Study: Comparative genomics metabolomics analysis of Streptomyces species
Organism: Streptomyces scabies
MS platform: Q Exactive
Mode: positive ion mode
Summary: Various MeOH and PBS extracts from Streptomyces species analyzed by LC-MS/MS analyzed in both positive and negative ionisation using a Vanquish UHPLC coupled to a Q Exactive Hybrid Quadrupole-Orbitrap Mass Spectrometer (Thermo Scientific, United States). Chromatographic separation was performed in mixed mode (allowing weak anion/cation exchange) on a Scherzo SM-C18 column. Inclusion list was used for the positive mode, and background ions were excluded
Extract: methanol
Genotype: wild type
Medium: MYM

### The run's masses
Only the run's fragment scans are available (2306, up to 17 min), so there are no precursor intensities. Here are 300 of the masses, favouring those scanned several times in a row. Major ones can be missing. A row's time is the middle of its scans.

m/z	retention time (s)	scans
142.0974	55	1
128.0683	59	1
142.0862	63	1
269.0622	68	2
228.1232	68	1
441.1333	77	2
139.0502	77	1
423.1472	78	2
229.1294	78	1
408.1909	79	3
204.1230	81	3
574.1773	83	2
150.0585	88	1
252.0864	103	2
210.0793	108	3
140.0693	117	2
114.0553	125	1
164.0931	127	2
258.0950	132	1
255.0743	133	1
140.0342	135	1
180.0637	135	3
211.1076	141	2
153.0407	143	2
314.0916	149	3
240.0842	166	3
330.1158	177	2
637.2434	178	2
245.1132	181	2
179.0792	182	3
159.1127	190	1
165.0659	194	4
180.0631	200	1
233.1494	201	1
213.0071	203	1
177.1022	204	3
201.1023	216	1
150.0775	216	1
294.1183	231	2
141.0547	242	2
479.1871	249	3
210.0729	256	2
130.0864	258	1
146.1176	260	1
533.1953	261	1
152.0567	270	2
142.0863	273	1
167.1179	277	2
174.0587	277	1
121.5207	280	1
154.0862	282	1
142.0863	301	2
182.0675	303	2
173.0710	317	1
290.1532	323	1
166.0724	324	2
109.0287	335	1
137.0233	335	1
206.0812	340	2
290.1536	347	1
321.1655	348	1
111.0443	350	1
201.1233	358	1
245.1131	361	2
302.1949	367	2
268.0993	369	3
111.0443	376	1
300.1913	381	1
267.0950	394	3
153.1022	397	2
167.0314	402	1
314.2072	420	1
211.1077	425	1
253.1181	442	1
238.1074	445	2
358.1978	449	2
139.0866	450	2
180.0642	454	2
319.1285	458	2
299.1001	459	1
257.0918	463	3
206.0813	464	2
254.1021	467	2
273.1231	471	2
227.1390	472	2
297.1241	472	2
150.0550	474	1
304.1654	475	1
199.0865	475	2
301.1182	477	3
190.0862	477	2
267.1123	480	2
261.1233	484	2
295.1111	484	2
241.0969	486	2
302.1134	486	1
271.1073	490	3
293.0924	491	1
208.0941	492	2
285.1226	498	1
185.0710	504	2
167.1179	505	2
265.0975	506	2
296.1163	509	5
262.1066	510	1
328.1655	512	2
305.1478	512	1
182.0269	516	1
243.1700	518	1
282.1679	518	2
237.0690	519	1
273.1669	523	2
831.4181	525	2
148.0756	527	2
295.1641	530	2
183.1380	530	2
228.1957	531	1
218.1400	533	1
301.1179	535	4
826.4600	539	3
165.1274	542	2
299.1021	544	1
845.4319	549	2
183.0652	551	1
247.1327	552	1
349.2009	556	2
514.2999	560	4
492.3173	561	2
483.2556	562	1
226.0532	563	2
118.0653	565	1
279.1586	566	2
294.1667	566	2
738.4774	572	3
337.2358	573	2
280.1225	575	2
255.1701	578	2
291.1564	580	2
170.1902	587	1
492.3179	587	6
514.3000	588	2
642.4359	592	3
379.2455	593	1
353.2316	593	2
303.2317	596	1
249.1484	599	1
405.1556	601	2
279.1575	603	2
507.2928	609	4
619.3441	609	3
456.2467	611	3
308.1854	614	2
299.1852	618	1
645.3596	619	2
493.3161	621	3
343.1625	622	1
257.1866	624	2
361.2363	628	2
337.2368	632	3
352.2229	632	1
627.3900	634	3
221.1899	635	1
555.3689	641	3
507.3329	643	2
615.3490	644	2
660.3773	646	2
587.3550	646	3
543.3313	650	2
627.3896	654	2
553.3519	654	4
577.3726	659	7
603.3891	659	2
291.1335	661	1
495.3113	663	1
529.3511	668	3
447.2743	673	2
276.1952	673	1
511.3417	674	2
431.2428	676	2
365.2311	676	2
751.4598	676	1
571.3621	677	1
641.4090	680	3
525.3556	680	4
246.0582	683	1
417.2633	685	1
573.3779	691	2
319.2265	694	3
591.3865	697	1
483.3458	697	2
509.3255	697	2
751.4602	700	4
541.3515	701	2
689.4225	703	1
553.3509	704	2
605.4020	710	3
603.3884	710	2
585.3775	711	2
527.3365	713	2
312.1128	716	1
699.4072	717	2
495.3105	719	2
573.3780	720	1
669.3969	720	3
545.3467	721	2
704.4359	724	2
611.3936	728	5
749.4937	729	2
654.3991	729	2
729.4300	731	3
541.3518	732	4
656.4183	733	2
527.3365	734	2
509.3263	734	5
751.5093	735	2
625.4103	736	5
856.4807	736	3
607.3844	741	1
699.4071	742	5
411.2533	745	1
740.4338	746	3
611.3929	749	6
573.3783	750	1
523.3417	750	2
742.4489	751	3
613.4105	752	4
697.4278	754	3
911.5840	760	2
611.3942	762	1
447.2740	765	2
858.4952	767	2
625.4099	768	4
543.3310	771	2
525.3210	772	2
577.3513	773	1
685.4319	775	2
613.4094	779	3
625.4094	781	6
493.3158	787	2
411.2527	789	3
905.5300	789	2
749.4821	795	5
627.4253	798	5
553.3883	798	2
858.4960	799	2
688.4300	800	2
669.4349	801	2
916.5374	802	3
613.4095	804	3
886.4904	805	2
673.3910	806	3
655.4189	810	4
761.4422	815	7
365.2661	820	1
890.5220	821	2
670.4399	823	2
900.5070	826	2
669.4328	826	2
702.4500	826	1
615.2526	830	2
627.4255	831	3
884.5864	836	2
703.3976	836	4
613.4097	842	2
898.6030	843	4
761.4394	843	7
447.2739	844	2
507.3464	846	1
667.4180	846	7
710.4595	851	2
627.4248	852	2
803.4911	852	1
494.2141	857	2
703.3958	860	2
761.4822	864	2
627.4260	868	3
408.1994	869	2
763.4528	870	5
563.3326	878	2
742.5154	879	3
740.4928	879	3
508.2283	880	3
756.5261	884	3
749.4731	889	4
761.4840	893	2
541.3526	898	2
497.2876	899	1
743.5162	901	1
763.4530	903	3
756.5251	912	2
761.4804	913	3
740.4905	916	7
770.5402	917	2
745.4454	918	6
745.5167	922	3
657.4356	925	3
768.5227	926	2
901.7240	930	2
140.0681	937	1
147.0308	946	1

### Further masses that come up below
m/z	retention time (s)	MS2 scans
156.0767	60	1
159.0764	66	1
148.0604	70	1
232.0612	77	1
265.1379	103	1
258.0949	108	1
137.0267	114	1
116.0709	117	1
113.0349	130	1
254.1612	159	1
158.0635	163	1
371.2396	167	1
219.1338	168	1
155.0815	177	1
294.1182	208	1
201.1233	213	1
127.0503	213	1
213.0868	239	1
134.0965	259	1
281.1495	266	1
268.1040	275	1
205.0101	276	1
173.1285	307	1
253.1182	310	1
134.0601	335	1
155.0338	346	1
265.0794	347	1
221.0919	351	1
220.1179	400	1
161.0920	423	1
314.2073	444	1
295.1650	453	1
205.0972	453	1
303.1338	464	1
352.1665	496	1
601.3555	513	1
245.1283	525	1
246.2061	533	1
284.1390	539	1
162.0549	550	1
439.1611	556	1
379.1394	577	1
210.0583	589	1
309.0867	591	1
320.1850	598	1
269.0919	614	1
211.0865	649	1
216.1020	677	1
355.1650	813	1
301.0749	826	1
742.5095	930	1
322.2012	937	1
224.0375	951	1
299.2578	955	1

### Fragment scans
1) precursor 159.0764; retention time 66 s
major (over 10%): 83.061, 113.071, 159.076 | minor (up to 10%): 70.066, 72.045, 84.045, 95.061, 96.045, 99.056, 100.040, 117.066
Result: Level 2: 5-hydroxyectoine | C6H10N2O3 | [M+H]+ | CC1=NC(C(=O)O)C(O)CN1. Belongs to Organic acids and derivatives > Carboxylic acids and derivatives.
Peaks:
- m/z 72.045 C3H6NO+ (loss of C3H5NO2)
- m/z 83.061 C4H7N2+ (loss of C2H4O3)
- m/z 84.045 C4H6NO+ (loss of C2H5NO2)
- m/z 95.061 C5H7N2+ (loss of CH2O2 + H2O)
- m/z 96.045 C5H6NO+ (loss of CH5NO2)
- m/z 99.056 C4H7N2O+ (loss of C2H4O2)
- m/z 100.040 C4H6NO2+ (loss of C2H5NO)
- m/z 113.071 C5H9N2O+ (loss of CH2O2)
- m/z 117.066 C4H9N2O2+ (loss of C2H2O)
- m/z 159.076 C6H11N2O3+ precursor

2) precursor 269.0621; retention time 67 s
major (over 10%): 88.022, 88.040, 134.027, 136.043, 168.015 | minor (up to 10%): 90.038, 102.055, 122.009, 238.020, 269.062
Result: Tentatively CNC(CSSCC(NC)C(=O)O)C(=O)O (C8H16N2O4S2, [M+H]+). Estimated probability 0.64. Class: Carboxylic acids and derivatives.
Ranked candidates for C8H16N2O4S2 [M+H]+:
- CNC(CSSCC(NC)C(=O)O)C(=O)O (0.64)
- not listed (0.36)
Peaks:
- m/z 88.022 C3H6NS+
- m/z 88.040 C3H6NO2+
- m/z 102.055 C4H8NO2+
- m/z 134.027 C4H8NO2S+
- m/z 136.043 C4H10NO2S+
- m/z 168.015 C4H10NO2S2+
- m/z 269.062 C8H17N2O4S2+ precursor

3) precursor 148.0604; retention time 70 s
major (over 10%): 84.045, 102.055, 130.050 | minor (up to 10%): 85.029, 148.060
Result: [M+H]+ of C5H9NO4: glutamic acid, NC(CCC(=O)O)C(=O)O. Estimated probability 0.94. Class: Carboxylic acids and derivatives.
Ranked candidates for C5H9NO4 [M+H]+:
- glutamic acid, NC(CCC(=O)O)C(=O)O (0.94)
- not listed (0.06)
Peaks:
- m/z 84.045 C4H6NO+ (loss of CH2O2 + H2O)
- m/z 102.055 C4H8NO2+ (loss of CH2O2)
- m/z 130.050 C5H8NO3+ (loss of H2O)
- m/z 148.060 C5H10NO4+ precursor

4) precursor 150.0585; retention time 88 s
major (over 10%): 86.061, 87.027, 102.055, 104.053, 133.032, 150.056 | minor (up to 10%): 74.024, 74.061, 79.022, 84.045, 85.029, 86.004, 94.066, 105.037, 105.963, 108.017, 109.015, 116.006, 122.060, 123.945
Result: Likely Methionine, CSCCC(N)C(=O)O (C5H11NO2S, [M+H]+). Estimated probability 0.90. Class: Carboxylic acids and derivatives.
Ranked candidates for C5H11NO2S [M+H]+:
- Methionine, CSCCC(N)C(=O)O (0.90)
- not listed (0.10)
Peaks:
- m/z 74.024 C2H4NO2+ (loss of C3H8S)
- m/z 74.061 C3H8NO+ (loss of C2H4OS)
- m/z 86.061 C4H8NO+ (loss of CH4OS)
- m/z 87.027 C4H7S+ (loss of CH5NO2)
- m/z 102.055 C4H8NO2+ (loss of CH4S)
- m/z 104.053 C4H10NS+ (loss of CH2O2)
- m/z 133.032 C5H9O2S+ (loss of NH3)

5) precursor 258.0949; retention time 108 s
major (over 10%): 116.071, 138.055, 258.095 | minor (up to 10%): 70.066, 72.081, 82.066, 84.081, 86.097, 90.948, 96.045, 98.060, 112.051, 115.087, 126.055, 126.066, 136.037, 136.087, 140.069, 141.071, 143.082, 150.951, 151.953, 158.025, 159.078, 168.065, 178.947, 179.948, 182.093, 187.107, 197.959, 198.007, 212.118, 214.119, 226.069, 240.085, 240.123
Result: Likely Methyl 2-acetamido-2-deoxy-glucopyranoside, COC1OC(CO)C(O)C(O)C1NC(C)=O (C9H17NO6, [M+Na]+). A better scan would help confirm this. Estimated probability 0.75.
Ranked candidates for C9H17NO6 [M+Na]+:
- Methyl 2-acetamido-2-deoxy-glucopyranoside, COC1OC(CO)C(O)C(O)C1NC(C)=O (0.75)
- not listed (0.25)
Peaks:
- m/z 70.066 C4H8N+
- m/z 72.081 C4H10N+
- m/z 82.066 C5H8N+
- m/z 84.081 C5H10N+
- m/z 86.097 C5H12N+
- m/z 96.045 C5H6NO+
- m/z 98.060 C5H8NO+
- m/z 116.071 C5H10NO2+
- m/z 126.055 C6H8NO2+
- m/z 136.037 C5H7NNaO2+
- m/z 138.055 C7H8NO2+
- m/z 140.069 C5H11NNaO2+
- m/z 168.065 C8H10NO3+
- m/z 226.069 C8H13NNaO5+ (loss of CH4O)
- m/z 240.085 C9H15NNaO5+ (loss of H2O)
- m/z 258.095 C9H17NNaO6+ precursor

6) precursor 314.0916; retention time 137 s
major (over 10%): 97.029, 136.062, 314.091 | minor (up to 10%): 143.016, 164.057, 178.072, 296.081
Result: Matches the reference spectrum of 5'-Deoxy-5'-(methylsulfinyl)adenosine. Formula C11H15N5O4S, ion [M+H]+, structure CS(=O)CC1OC(n2cnc3c(N)ncnc32)C(O)C1O. Compound class: 5'-deoxyribonucleosides.
Peaks:
- m/z 97.029 C5H5O2+
- m/z 136.062 C5H6N5+ protonated adenine
- m/z 143.016 C6H7O2S+
- m/z 164.057 C6H6N5O+
- m/z 178.072 C7H8N5O+
- m/z 314.091 C11H16N5O4S+ precursor

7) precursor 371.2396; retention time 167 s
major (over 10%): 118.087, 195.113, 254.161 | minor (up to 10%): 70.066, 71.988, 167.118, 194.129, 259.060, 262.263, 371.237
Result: [M+H]+ of C16H30N6O4; a weak lead is Arg-Val-Pro, CC(C)C(NC(=O)C(N)CCCN=C(N)N)C(=O)N1CCCC1C(=O)O or something close to it. Estimated probability 0.60. Class: Carboxylic acids and derivatives. A better scan would help confirm this.
Peaks:
- m/z 118.087 C5H12NO2+
- m/z 194.129 C10H16N3O+
- m/z 195.113 C10H15N2O2+
- m/z 254.161 C11H20N5O2+
- m/z 371.237 C16H31N6O4+ precursor

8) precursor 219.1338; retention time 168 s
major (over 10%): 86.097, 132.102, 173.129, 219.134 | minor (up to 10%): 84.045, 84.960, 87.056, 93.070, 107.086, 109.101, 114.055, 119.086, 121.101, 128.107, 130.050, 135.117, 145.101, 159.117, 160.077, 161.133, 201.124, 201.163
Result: C9H18N2O4, [M+H]+: Serylleucine or an isomer (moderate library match). CC(C)CC(NC(=O)C(N)CO)C(=O)O. Belongs to Organic acids and derivatives > Carboxylic acids and derivatives.
Peaks:
- m/z 86.097 C5H12N+
- m/z 87.056 C3H7N2O+
- m/z 132.102 C6H14NO2+ (loss of C3H5NO2)
- m/z 173.129 C8H17N2O2+ (loss of CH2O2)
- m/z 201.124 C9H17N2O3+ (loss of H2O)
- m/z 219.134 C9H19N2O4+ precursor

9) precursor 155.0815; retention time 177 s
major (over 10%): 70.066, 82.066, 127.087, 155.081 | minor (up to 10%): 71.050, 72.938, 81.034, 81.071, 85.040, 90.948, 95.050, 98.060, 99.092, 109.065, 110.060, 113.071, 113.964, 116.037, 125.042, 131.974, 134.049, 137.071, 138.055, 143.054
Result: Cyclo-prolylglycine, O=C1NCC(=O)N2CCCC12 or a close isomer (C7H10N2O2, [M+H]+). Estimated probability 0.90. Class: Carboxylic acids and derivatives.
Peaks:
- m/z 70.066 C4H8N+ (loss of C3H3NO2)
- m/z 82.066 C5H8N+ (loss of C2H3NO2)
- m/z 85.040 C3H5N2O+ (loss of C4H6O)
- m/z 98.060 C5H8NO+ (loss of C2H3NO)
- m/z 99.092 C5H11N2+ (loss of C2O2)
- m/z 127.087 C6H11N2O+ (loss of CO)
- m/z 137.071 C7H9N2O+ (loss of H2O)
- m/z 155.081 C7H11N2O2+ precursor

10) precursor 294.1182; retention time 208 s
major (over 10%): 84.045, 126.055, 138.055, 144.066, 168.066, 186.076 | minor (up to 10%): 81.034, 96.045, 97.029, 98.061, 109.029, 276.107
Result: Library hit: N-Acetylmuramic Acid; C11H19NO8; [M+H]+; CC(=O)NC1C(O)OC(CO)C(O)C1OC(C)C(=O)O. Class: Organic oxygen compounds / Organooxygen compounds.
Peaks:
- m/z 81.034 C5H5O+
- m/z 84.045 C4H6NO+
- m/z 96.045 C5H6NO+
- m/z 97.029 C5H5O2+
- m/z 98.061 C5H8NO+
- m/z 109.029 C6H5O2+
- m/z 126.055 C6H8NO2+
- m/z 138.055 C7H8NO2+
- m/z 144.066 C6H10NO3+
- m/z 168.066 C8H10NO3+
- m/z 186.076 C8H12NO4+

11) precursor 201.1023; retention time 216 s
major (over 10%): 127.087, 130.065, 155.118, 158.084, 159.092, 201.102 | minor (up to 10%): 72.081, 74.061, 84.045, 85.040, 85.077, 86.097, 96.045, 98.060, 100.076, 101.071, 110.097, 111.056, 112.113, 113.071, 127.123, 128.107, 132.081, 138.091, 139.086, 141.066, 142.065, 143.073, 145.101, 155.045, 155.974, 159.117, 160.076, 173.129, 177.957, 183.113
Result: [M+H]+ of C12H12N2O; a weak lead is N-(quinolin-4-ylmethyl)acetamide, CC(=O)NCc1ccnc2ccccc12 or something close to it. Estimated probability 0.50.
Ranked candidates for C12H12N2O [M+H]+:
- N-(quinolin-4-ylmethyl)acetamide, CC(=O)NCc1ccnc2ccccc12 (0.35)
- not listed (0.65)
Peaks:
- m/z 74.061 C3H8NO+
- m/z 84.045 C4H6NO+
- m/z 85.040 C3H5N2O+
- m/z 113.071 C5H9N2O+ (loss of C7H4)
- m/z 130.065 C9H8N+ (loss of C3H5NO)
- m/z 132.081 C9H10N+ (loss of C3H3NO)
- m/z 142.065 C10H8N+ (loss of C2H5NO)
- m/z 145.101 C11H13+ (loss of CN2O)
- m/z 158.084 C10H10N2+•
- m/z 159.092 C10H11N2+ (loss of C2H2O)
- m/z 160.076 C10H10NO+ (loss of C2H3N)
- m/z 201.102 C12H13N2O+ precursor

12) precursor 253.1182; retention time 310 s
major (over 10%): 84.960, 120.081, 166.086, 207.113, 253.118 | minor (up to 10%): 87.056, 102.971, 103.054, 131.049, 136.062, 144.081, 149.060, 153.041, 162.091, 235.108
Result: Ser-phe, NC(CO)C(=O)NC(Cc1ccccc1)C(=O)O or a close isomer (C12H16N2O4, [M+H]+). Estimated probability 0.91. Class: Carboxylic acids and derivatives.
Peaks:
- m/z 120.081 C8H10N+
- m/z 166.086 C9H12NO2+ (loss of C3H5NO2)
- m/z 207.113 C11H15N2O2+ (loss of CH2O2)
- m/z 235.108 C12H15N2O3+ (loss of H2O)
- m/z 253.118 C12H17N2O4+ precursor

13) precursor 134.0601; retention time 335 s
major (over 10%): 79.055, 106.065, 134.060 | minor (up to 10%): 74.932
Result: Tentatively 2-Oxindole, O=C1Cc2ccccc2N1 (C8H7NO, [M+H]+). Estimated probability 0.52.
Ranked candidates for C8H7NO [M+H]+:
- 2-Oxindole, O=C1Cc2ccccc2N1 (0.52)
- not listed (0.48)
Peaks:
- m/z 79.055 C6H7+ (loss of C2HNO)
- m/z 106.065 C7H8N+ (loss of CO)
- m/z 134.060 C8H8NO+ precursor

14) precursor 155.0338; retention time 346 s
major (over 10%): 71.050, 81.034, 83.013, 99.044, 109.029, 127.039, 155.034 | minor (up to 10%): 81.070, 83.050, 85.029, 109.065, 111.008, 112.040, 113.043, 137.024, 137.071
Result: Putatively patulin (C7H6O4, [M+H]+): O=C1C=C2C(=CCOC2O)O1. Class: Organoheterocyclic compounds / Pyrans.
Peaks:
- m/z 71.050 C4H7O+ (loss of C3O3)
- m/z 81.034 C5H5O+ (loss of C2H2O3)
- m/z 83.013 C4H3O2+ (loss of C3H4O2)
- m/z 83.050 C5H7O+ (loss of C2O3)
- m/z 85.029 C4H5O2+ (loss of C3H2O2)
- m/z 99.044 C5H7O2+ (loss of C2O2)
- m/z 109.029 C6H5O2+ (loss of CH2O2)
- m/z 111.008 C5H3O3+ (loss of C2H4O)
- m/z 127.039 C6H7O3+ (loss of CO)
- m/z 137.024 C7H5O3+ (loss of H2O)
- m/z 155.034 C7H7O4+ precursor

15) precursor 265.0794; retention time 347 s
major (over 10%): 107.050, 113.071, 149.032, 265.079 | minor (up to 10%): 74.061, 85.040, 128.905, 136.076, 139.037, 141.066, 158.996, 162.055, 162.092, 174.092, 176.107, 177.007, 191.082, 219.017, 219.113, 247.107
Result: Likely Thymidine, Cc1cn(C2CC(O)C(CO)O2)c(=O)[nH]c1=O (C10H14N2O5, [M+Na]+). Estimated probability 0.71. Class: Pyrimidine nucleosides.
Ranked candidates for C10H14N2O5 [M+Na]+:
- Thymidine, Cc1cn(C2CC(O)C(CO)O2)c(=O)[nH]c1=O (0.71)
- Cc1cn(C2OCC(O)C2CO)c(=O)nc1O (0.04)
- not listed (0.25)
Peaks:
- m/z 85.040 C3H5N2O+
- m/z 107.050 C7H7O+
- m/z 113.071 C5H9N2O+
- m/z 136.076 C8H10NO+
- m/z 139.037 C5H8NaO3+
- m/z 141.066 C6H9N2O2+
- m/z 149.032 C5H6N2NaO2+
- m/z 265.079 C10H14N2NaO5+ precursor

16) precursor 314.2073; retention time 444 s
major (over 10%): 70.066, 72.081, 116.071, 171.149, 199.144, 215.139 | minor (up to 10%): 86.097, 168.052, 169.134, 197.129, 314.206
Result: [M+H]+ of C15H27N3O4; a weak lead is Val-Val-Pro, CC(C)C(N)C(=O)NC(C(=O)N1CCCC1C(=O)O)C(C)C or something close to it. Estimated probability 0.61. Class: Carboxylic acids and derivatives.
Peaks:
- m/z 70.066 C4H8N+
- m/z 72.081 C4H10N+
- m/z 116.071 C5H10NO2+
- m/z 169.134 C9H17N2O+
- m/z 171.149 C9H19N2O+
- m/z 199.144 C10H19N2O2+
- m/z 215.139 C10H19N2O3+ (loss of C5H9NO)
- m/z 314.206 C15H28N3O4+ precursor

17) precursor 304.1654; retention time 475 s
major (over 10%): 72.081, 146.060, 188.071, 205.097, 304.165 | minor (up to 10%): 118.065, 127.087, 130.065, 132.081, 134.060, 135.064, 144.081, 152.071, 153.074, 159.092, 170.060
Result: Likely Val-trp, CC(C)C(N)C(=O)NC(Cc1c[nH]c2ccccc12)C(=O)O or a close isomer (C16H21N3O3, [M+H]+). Estimated probability 0.87. Class: Carboxylic acids and derivatives.
Peaks:
- m/z 72.081 C4H10N+
- m/z 127.087 C6H11N2O+
- m/z 144.081 C10H10N+
- m/z 146.060 C9H8NO+
- m/z 152.071 C8H10NO2+
- m/z 159.092 C10H11N2+
- m/z 188.071 C11H10NO2+
- m/z 205.097 C11H13N2O2+ (loss of C5H9NO)
- m/z 304.165 C16H22N3O3+ precursor

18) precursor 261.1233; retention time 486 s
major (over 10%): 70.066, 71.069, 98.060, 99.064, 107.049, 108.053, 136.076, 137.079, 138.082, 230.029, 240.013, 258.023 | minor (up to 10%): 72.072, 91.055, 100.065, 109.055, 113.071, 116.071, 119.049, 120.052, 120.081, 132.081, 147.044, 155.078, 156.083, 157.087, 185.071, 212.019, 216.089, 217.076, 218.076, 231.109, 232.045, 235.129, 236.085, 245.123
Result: Likely cyclo(tyrosyl-prolyl), O=C1NC(Cc2ccc(O)cc2)C(=O)N2CCCC12 or a close isomer (C14H16N2O3, [M+H]+). Estimated probability 0.76. Class: Carboxylic acids and derivatives.
Peaks:
- m/z 70.066 C4H8N+
- m/z 91.055 C7H7+
- m/z 98.060 C5H8NO+
- m/z 107.049 C7H7O+
- m/z 113.071 C5H9N2O+
- m/z 116.071 C5H10NO2+
- m/z 119.049 C8H7O+
- m/z 120.081 C8H10N+
- m/z 132.081 C9H10N+
- m/z 136.076 C8H10NO+
- m/z 157.087 C8H13O3+
- m/z 185.071 C11H9N2O+ (loss of C3H8O2)

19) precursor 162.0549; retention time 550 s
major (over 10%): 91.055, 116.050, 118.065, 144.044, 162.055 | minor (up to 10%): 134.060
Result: [M+H]+ of Indole-3-carboxylic acid (C9H7NO2); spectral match. c1(C(=O)O)c[nH]c2ccccc12. (Organoheterocyclic compounds > Indoles and derivatives).
Peaks:
- m/z 91.055 C7H7+ (loss of C2HNO2)
- m/z 116.050 C8H6N+ (loss of CH2O2)
- m/z 118.065 C8H8N+ (loss of CO2)
- m/z 134.060 C8H8NO+ (loss of CO)
- m/z 144.044 C9H6NO+ (loss of H2O)
- m/z 162.055 C9H8NO2+ precursor

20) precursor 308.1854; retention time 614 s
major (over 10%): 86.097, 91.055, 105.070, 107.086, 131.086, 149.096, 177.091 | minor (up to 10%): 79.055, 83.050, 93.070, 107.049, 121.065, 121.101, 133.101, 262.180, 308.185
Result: Neutral formula C17H25NO4 ([M+H]+); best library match C-7-methyl substituted CFA-Ile, SMILES OC(=O)C(NC(=O)C1=CC(C)CC2C(=O)CCC12)C(C)CC. Stereochemistry is not determined.
Peaks:
- m/z 79.055 C6H7+
- m/z 83.050 C5H7O+
- m/z 86.097 C5H12N+
- m/z 91.055 C7H7+
- m/z 93.070 C7H9+
- m/z 105.070 C8H9+
- m/z 107.049 C7H7O+
- m/z 107.086 C8H11+
- m/z 121.065 C8H9O+
- m/z 121.101 C9H13+
- m/z 131.086 C10H11+
- m/z 133.101 C10H13+
- m/z 149.096 C10H13O+
- m/z 177.091 C11H13O2+
- m/z 262.180 C16H24NO2+ (loss of CH2O2)
- m/z 308.185 C17H26NO4+ precursor

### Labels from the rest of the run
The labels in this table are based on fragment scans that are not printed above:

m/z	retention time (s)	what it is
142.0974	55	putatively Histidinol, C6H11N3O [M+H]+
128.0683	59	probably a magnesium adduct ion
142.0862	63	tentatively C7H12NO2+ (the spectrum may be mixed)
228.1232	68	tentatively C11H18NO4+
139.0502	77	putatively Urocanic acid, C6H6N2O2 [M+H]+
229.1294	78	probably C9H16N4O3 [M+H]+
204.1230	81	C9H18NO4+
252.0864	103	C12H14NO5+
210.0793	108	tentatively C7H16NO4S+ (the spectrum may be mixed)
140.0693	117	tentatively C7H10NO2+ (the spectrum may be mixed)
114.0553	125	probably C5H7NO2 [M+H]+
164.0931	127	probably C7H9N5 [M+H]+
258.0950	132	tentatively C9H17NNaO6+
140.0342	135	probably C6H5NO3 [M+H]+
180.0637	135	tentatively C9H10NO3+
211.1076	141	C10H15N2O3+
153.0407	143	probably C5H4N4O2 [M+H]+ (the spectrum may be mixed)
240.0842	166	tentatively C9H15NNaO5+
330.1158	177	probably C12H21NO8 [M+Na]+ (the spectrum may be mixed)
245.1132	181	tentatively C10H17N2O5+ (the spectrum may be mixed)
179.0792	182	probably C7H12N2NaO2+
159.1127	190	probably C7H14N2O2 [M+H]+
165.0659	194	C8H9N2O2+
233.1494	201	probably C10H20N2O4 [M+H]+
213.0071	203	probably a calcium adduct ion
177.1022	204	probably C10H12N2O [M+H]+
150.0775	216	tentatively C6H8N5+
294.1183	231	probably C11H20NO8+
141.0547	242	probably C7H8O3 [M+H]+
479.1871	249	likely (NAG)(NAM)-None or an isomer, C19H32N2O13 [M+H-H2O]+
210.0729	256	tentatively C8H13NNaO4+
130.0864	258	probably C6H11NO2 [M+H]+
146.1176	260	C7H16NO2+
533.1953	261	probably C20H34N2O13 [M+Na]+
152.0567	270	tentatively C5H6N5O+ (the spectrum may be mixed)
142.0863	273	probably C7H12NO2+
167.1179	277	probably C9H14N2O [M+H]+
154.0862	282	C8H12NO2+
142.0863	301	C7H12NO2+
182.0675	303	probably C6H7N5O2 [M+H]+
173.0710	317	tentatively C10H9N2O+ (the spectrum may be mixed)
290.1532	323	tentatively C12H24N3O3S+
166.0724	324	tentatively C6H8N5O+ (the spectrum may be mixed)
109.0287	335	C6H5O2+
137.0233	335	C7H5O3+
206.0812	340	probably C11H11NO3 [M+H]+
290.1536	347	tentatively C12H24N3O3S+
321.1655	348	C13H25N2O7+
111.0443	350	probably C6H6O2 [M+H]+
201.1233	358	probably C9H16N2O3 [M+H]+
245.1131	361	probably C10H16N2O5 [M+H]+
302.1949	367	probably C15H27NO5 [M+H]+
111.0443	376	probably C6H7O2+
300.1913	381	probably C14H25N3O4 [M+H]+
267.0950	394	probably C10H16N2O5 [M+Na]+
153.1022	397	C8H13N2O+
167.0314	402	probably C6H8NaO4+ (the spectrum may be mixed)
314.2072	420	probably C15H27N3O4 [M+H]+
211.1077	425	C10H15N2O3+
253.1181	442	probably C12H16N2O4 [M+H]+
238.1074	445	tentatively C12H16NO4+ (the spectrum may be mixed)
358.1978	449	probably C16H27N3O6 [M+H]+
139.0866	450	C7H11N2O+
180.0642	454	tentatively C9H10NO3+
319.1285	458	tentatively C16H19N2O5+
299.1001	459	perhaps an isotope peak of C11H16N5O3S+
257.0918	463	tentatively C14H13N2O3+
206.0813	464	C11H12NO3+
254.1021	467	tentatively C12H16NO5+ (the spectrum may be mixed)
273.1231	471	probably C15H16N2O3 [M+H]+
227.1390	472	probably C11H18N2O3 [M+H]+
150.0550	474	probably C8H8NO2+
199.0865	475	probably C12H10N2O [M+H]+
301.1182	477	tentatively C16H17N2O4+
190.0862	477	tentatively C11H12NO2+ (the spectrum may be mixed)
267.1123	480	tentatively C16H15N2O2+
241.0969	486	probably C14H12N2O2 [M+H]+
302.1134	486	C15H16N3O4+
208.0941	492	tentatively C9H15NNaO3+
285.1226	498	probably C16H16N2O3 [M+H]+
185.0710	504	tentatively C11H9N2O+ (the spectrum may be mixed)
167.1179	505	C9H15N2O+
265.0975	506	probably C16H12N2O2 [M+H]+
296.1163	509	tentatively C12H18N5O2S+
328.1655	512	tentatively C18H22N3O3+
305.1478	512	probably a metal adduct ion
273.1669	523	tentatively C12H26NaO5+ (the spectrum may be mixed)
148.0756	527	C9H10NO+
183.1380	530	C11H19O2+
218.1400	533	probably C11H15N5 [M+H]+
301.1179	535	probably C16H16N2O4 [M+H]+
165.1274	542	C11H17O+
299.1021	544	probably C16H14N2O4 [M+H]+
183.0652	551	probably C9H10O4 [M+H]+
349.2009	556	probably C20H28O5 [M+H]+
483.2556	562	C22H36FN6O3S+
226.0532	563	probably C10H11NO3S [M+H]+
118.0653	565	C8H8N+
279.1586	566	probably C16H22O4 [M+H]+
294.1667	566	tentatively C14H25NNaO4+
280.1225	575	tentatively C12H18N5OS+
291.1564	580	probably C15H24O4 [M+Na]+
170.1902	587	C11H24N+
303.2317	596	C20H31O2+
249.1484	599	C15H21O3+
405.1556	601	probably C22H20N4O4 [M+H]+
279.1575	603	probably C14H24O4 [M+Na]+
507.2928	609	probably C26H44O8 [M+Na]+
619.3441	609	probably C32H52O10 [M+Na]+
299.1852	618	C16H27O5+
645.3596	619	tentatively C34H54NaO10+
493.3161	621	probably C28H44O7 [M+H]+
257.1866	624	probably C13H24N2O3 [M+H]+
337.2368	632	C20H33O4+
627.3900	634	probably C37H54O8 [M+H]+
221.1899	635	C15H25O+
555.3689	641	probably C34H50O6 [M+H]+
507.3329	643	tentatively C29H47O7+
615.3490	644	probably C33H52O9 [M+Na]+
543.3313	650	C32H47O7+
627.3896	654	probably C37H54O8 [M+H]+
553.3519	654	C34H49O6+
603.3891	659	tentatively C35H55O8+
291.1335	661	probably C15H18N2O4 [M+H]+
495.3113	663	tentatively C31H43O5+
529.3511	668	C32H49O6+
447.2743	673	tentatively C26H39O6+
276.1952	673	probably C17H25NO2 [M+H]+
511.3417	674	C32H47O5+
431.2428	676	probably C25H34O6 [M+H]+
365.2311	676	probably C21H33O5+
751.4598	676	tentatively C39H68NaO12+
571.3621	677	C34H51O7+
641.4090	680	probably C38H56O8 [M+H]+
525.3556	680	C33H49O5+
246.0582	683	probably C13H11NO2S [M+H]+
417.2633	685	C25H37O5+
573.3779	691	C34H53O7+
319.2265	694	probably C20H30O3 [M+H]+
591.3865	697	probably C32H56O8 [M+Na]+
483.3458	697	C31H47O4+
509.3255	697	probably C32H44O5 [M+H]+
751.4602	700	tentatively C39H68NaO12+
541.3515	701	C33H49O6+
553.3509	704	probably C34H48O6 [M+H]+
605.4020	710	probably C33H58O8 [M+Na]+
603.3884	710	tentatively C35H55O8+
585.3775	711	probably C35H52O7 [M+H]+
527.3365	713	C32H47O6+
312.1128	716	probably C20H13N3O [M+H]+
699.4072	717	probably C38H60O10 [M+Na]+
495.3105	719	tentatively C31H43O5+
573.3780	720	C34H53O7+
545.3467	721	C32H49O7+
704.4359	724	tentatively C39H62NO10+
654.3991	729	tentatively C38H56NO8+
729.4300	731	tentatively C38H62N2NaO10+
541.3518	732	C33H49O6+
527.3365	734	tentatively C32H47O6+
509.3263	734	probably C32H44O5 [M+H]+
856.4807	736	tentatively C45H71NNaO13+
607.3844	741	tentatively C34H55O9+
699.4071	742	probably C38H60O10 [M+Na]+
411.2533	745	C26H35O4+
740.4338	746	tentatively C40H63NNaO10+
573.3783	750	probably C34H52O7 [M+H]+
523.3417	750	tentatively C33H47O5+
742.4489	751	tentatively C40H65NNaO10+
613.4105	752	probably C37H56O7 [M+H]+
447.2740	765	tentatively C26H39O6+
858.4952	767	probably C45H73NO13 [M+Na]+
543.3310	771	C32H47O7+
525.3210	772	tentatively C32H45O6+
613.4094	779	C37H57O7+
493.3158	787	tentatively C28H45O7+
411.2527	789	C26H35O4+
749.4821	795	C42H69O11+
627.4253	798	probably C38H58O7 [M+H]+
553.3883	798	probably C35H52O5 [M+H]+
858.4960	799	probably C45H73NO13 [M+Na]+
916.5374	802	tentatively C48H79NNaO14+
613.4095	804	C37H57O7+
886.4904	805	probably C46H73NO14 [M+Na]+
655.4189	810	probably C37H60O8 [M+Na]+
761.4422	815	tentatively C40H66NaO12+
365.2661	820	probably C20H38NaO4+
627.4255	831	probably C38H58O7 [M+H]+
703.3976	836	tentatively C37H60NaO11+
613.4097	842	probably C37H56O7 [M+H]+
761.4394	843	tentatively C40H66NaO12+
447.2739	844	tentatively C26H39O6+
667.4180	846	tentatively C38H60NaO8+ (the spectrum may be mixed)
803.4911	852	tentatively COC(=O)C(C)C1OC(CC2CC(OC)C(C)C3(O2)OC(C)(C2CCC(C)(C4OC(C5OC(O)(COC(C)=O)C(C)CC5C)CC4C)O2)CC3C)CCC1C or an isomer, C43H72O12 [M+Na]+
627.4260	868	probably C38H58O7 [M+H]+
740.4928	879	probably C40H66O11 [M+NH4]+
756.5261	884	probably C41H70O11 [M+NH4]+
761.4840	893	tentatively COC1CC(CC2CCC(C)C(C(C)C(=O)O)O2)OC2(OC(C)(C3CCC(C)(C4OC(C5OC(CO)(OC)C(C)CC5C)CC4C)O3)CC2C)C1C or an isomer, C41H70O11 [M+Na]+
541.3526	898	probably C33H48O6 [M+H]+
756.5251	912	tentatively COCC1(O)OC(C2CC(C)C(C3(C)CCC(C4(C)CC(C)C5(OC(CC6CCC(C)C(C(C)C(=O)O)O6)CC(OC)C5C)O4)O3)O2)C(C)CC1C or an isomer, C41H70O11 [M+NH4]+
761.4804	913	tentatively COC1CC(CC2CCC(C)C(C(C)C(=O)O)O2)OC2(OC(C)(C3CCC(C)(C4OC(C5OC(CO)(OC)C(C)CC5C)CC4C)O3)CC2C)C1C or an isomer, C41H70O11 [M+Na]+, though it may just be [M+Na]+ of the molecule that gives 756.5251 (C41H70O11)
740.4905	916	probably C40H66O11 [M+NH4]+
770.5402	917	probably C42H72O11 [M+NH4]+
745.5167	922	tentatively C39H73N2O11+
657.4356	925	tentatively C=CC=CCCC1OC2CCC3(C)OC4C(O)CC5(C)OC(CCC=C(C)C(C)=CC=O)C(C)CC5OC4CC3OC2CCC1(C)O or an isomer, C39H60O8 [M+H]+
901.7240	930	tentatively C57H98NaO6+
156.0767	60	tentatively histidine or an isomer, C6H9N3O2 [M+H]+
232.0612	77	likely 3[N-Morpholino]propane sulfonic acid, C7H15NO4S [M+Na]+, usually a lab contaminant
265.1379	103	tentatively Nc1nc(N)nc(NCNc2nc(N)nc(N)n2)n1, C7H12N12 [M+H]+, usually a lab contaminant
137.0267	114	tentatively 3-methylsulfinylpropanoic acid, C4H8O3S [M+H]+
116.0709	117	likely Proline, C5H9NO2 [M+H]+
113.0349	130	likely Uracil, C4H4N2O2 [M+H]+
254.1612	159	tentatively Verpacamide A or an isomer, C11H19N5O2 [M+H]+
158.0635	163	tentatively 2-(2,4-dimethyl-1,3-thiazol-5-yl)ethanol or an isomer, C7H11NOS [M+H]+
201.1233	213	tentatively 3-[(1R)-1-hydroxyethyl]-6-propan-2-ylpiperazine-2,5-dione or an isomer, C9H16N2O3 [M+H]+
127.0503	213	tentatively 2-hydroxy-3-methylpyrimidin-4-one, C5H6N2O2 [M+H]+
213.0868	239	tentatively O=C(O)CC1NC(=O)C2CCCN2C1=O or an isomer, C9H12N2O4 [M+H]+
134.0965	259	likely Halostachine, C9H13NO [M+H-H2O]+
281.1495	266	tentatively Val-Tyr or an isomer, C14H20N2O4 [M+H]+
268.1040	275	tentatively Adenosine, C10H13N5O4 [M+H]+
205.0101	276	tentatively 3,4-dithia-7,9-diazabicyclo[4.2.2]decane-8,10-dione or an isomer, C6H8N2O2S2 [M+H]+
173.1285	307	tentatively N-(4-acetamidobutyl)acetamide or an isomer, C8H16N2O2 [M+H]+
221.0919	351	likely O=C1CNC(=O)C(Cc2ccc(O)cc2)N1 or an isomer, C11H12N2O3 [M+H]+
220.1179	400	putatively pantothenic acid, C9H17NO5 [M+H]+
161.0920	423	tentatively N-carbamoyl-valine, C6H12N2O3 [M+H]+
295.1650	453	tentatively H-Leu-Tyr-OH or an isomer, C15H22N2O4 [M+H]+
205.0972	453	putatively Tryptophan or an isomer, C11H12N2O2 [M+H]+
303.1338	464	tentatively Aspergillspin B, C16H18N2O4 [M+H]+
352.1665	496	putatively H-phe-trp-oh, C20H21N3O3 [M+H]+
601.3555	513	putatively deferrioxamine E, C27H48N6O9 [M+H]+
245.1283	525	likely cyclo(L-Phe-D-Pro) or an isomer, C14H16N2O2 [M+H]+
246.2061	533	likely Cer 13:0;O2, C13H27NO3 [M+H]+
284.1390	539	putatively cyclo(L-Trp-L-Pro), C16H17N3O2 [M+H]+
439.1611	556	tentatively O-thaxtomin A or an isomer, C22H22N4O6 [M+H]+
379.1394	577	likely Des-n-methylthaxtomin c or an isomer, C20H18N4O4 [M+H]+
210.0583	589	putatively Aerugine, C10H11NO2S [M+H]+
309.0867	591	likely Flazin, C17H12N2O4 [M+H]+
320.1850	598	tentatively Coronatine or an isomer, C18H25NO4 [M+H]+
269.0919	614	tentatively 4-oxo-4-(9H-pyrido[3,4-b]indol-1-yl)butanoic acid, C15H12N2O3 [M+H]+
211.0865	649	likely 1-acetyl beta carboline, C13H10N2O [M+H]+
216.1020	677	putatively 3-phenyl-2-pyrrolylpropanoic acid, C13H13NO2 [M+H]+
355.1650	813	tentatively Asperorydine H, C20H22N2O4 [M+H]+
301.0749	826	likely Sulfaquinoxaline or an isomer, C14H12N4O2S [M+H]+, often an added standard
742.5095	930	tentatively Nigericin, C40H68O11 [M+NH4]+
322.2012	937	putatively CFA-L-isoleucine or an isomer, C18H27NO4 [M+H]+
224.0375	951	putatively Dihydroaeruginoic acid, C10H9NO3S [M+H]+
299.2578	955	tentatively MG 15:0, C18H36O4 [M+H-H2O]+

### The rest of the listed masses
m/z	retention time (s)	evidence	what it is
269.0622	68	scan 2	tentatively CNC(CSSCC(NC)C(=O)O)C(=O)O, C8H16N2O4S2 [M+H]+
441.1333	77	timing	probably [2M+Na]+ of the molecule that gives 232.0612 (likely 3[N-Morpholino]propane sulfonic acid), usually a lab contaminant
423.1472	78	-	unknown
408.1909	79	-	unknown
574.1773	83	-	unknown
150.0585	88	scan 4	likely Methionine, C5H11NO2S [M+H]+
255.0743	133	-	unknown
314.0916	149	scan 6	putatively 5'-Deoxy-5'-(methylsulfinyl)adenosine, C11H15N5O4S [M+H]+
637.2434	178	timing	probably [2M+Na]+ of the molecule that gives 330.1158 (C12H21NO8)
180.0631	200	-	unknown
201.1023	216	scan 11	tentatively N-(quinolin-4-ylmethyl)acetamide or an isomer, C12H12N2O [M+H]+
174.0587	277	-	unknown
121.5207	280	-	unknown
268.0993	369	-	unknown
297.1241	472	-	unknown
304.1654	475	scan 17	likely Val-trp or an isomer, C16H21N3O3 [M+H]+
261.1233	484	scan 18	likely cyclo(tyrosyl-prolyl) or an isomer, C14H16N2O3 [M+H]+
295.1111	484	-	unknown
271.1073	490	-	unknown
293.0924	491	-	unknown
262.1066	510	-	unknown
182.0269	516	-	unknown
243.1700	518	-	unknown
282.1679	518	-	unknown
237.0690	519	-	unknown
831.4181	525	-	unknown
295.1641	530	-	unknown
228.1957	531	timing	probably [M+H-H2O]+ of the molecule that gives 246.2061 (likely Cer 13:0;O2)
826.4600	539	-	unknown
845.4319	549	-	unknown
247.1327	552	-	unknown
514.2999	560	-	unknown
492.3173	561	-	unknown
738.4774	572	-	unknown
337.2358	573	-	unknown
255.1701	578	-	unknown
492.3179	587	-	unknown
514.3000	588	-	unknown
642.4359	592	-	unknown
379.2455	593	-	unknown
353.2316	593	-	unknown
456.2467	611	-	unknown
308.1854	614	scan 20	putatively C-7-methyl substituted CFA-Ile or an isomer, C17H25NO4 [M+H]+
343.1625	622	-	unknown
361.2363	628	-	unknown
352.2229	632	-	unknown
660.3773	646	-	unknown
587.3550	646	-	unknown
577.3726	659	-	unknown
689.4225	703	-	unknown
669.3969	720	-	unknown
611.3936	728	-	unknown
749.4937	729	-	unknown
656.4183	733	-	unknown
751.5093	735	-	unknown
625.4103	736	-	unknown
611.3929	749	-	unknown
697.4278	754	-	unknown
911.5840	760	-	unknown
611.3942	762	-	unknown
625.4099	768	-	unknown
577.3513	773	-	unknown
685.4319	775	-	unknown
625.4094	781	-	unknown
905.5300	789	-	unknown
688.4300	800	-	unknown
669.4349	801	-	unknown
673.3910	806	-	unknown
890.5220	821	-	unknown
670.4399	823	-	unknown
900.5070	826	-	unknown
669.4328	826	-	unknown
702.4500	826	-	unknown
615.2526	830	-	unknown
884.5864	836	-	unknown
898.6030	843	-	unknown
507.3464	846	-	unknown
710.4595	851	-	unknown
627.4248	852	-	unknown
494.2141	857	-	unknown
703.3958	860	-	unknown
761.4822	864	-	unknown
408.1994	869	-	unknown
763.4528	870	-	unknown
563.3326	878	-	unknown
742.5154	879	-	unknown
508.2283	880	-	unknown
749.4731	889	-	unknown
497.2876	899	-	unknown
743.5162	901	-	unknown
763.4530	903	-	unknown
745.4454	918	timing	probably [M+Na]+ of the molecule that gives 740.4905 (C40H66O11)
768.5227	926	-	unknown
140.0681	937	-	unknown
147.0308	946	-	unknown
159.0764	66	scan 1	putatively 5-hydroxyectoine, C6H10N2O3 [M+H]+
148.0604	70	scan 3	glutamic acid, C5H9NO4 [M+H]+
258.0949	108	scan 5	likely Methyl 2-acetamido-2-deoxy-glucopyranoside, C9H17NO6 [M+Na]+
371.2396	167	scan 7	tentatively Arg-Val-Pro or an isomer, C16H30N6O4 [M+H]+
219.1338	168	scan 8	tentatively Serylleucine or an isomer, C9H18N2O4 [M+H]+
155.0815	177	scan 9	Cyclo-prolylglycine or an isomer, C7H10N2O2 [M+H]+
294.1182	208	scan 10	putatively N-Acetylmuramic Acid, C11H19NO8 [M+H]+
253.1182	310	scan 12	Ser-phe or an isomer, C12H16N2O4 [M+H]+
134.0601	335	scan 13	tentatively 2-Oxindole, C8H7NO [M+H]+
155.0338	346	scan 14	putatively patulin, C7H6O4 [M+H]+
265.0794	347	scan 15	likely Thymidine, C10H14N2O5 [M+Na]+
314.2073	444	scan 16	tentatively Val-Val-Pro or an isomer, C15H27N3O4 [M+H]+
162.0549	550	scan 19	putatively Indole-3-carboxylic acid, C9H7NO2 [M+H]+

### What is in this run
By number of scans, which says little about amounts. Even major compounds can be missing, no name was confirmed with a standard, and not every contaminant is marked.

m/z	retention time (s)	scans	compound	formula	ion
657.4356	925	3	tentatively C=CC=CCCC1OC2CCC3(C)OC4C(O)CC5(C)OC(CCC=C(C)C(C)=CC=O)C(C)CC5OC4CC3OC2CCC1(C)O or an isomer	C39H60O8	[M+H]+
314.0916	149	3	putatively 5'-Deoxy-5'-(methylsulfinyl)adenosine	C11H15N5O4S	[M+H]+
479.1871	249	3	likely (NAG)(NAM)-None or an isomer	C19H32N2O13	[M+H-H2O]+
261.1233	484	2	likely cyclo(tyrosyl-prolyl) or an isomer	C14H16N2O3	[M+H]+
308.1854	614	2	putatively C-7-methyl substituted CFA-Ile or an isomer	C17H25NO4	[M+H]+
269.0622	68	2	tentatively CNC(CSSCC(NC)C(=O)O)C(=O)O	C8H16N2O4S2	[M+H]+
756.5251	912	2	tentatively COCC1(O)OC(C2CC(C)C(C3(C)CCC(C4(C)CC(C)C5(OC(CC6CCC(C)C(C(C)C(=O)O)O6)CC(OC)C5C)O4)O3)O2)C(C)CC1C or an isomer	C41H70O11	[M+NH4]+
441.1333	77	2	likely 3[N-Morpholino]propane sulfonic acid, usually a lab contaminant	C7H15NO4S	probably [2M+Na]+
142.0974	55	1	putatively Histidinol	C6H11N3O	[M+H]+
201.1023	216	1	tentatively N-(quinolin-4-ylmethyl)acetamide or an isomer	C12H12N2O	[M+H]+
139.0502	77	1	putatively Urocanic acid	C6H6N2O2	[M+H]+
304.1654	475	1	likely Val-trp or an isomer	C16H21N3O3	[M+H]+
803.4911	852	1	tentatively COC(=O)C(C)C1OC(CC2CC(OC)C(C)C3(O2)OC(C)(C2CCC(C)(C4OC(C5OC(O)(COC(C)=O)C(C)CC5C)CC4C)O2)CC3C)CCC1C or an isomer	C43H72O12	[M+Na]+
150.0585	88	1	likely Methionine	C5H11NO2S	[M+H]+
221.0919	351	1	likely O=C1CNC(=O)C(Cc2ccc(O)cc2)N1 or an isomer	C11H12N2O3	[M+H]+
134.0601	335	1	tentatively 2-Oxindole	C8H7NO	[M+H]+
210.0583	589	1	putatively Aerugine	C10H11NO2S	[M+H]+
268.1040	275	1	tentatively Adenosine	C10H13N5O4	[M+H]+
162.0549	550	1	putatively Indole-3-carboxylic acid	C9H7NO2	[M+H]+
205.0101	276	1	tentatively 3,4-dithia-7,9-diazabicyclo[4.2.2]decane-8,10-dione or an isomer	C6H8N2O2S2	[M+H]+
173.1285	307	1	tentatively N-(4-acetamidobutyl)acetamide or an isomer	C8H16N2O2	[M+H]+
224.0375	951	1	putatively Dihydroaeruginoic acid	C10H9NO3S	[M+H]+
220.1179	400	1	putatively pantothenic acid	C9H17NO5	[M+H]+
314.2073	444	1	tentatively Val-Val-Pro or an isomer	C15H27N3O4	[M+H]+
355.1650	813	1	tentatively Asperorydine H	C20H22N2O4	[M+H]+
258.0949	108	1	likely Methyl 2-acetamido-2-deoxy-glucopyranoside	C9H17NO6	[M+Na]+
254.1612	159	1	tentatively Verpacamide A or an isomer	C11H19N5O2	[M+H]+
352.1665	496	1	putatively H-phe-trp-oh	C20H21N3O3	[M+H]+
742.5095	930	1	tentatively Nigericin	C40H68O11	[M+NH4]+
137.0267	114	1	tentatively 3-methylsulfinylpropanoic acid	C4H8O3S	[M+H]+
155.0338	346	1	putatively patulin	C7H6O4	[M+H]+
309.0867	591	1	likely Flazin	C17H12N2O4	[M+H]+
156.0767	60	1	tentatively histidine or an isomer	C6H9N3O2	[M+H]+
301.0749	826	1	likely Sulfaquinoxaline or an isomer, often an added standard	C14H12N4O2S	[M+H]+
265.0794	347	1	likely Thymidine	C10H14N2O5	[M+Na]+
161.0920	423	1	tentatively N-carbamoyl-valine	C6H12N2O3	[M+H]+
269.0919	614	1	tentatively 4-oxo-4-(9H-pyrido[3,4-b]indol-1-yl)butanoic acid	C15H12N2O3	[M+H]+
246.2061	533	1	likely Cer 13:0;O2	C13H27NO3	[M+H]+
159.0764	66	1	putatively 5-hydroxyectoine	C6H10N2O3	[M+H]+
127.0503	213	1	tentatively 2-hydroxy-3-methylpyrimidin-4-one	C5H6N2O2	[M+H]+
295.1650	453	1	tentatively H-Leu-Tyr-OH or an isomer	C15H22N2O4	[M+H]+
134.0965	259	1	likely Halostachine	C9H13NO	[M+H-H2O]+
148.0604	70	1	glutamic acid	C5H9NO4	[M+H]+
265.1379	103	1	tentatively Nc1nc(N)nc(NCNc2nc(N)nc(N)n2)n1, usually a lab contaminant	C7H12N12	[M+H]+
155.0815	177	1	Cyclo-prolylglycine or an isomer	C7H10N2O2	[M+H]+
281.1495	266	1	tentatively Val-Tyr or an isomer	C14H20N2O4	[M+H]+
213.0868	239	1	tentatively O=C(O)CC1NC(=O)C2CCCN2C1=O or an isomer	C9H12N2O4	[M+H]+
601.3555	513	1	putatively deferrioxamine E	C27H48N6O9	[M+H]+
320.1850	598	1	tentatively Coronatine or an isomer	C18H25NO4	[M+H]+
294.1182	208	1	putatively N-Acetylmuramic Acid	C11H19NO8	[M+H]+
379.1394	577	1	likely Des-n-methylthaxtomin c or an isomer	C20H18N4O4	[M+H]+
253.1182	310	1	Ser-phe or an isomer	C12H16N2O4	[M+H]+
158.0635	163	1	tentatively 2-(2,4-dimethyl-1,3-thiazol-5-yl)ethanol or an isomer	C7H11NOS	[M+H]+
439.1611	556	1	tentatively O-thaxtomin A or an isomer	C22H22N4O6	[M+H]+
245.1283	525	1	likely cyclo(L-Phe-D-Pro) or an isomer	C14H16N2O2	[M+H]+
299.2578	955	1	tentatively MG 15:0	C18H36O4	[M+H-H2O]+
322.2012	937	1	putatively CFA-L-isoleucine or an isomer	C18H27NO4	[M+H]+
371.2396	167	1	tentatively Arg-Val-Pro or an isomer	C16H30N6O4	[M+H]+
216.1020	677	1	putatively 3-phenyl-2-pyrrolylpropanoic acid	C13H13NO2	[M+H]+
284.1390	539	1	putatively cyclo(L-Trp-L-Pro)	C16H17N3O2	[M+H]+
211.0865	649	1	likely 1-acetyl beta carboline	C13H10N2O	[M+H]+
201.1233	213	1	tentatively 3-[(1R)-1-hydroxyethyl]-6-propan-2-ylpiperazine-2,5-dione or an isomer	C9H16N2O3	[M+H]+
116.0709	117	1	likely Proline	C5H9NO2	[M+H]+
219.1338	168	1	tentatively Serylleucine or an isomer	C9H18N2O4	[M+H]+
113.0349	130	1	likely Uracil	C4H4N2O2	[M+H]+
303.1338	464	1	tentatively Aspergillspin B	C16H18N2O4	[M+H]+
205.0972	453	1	putatively Tryptophan or an isomer	C11H12N2O2	[M+H]+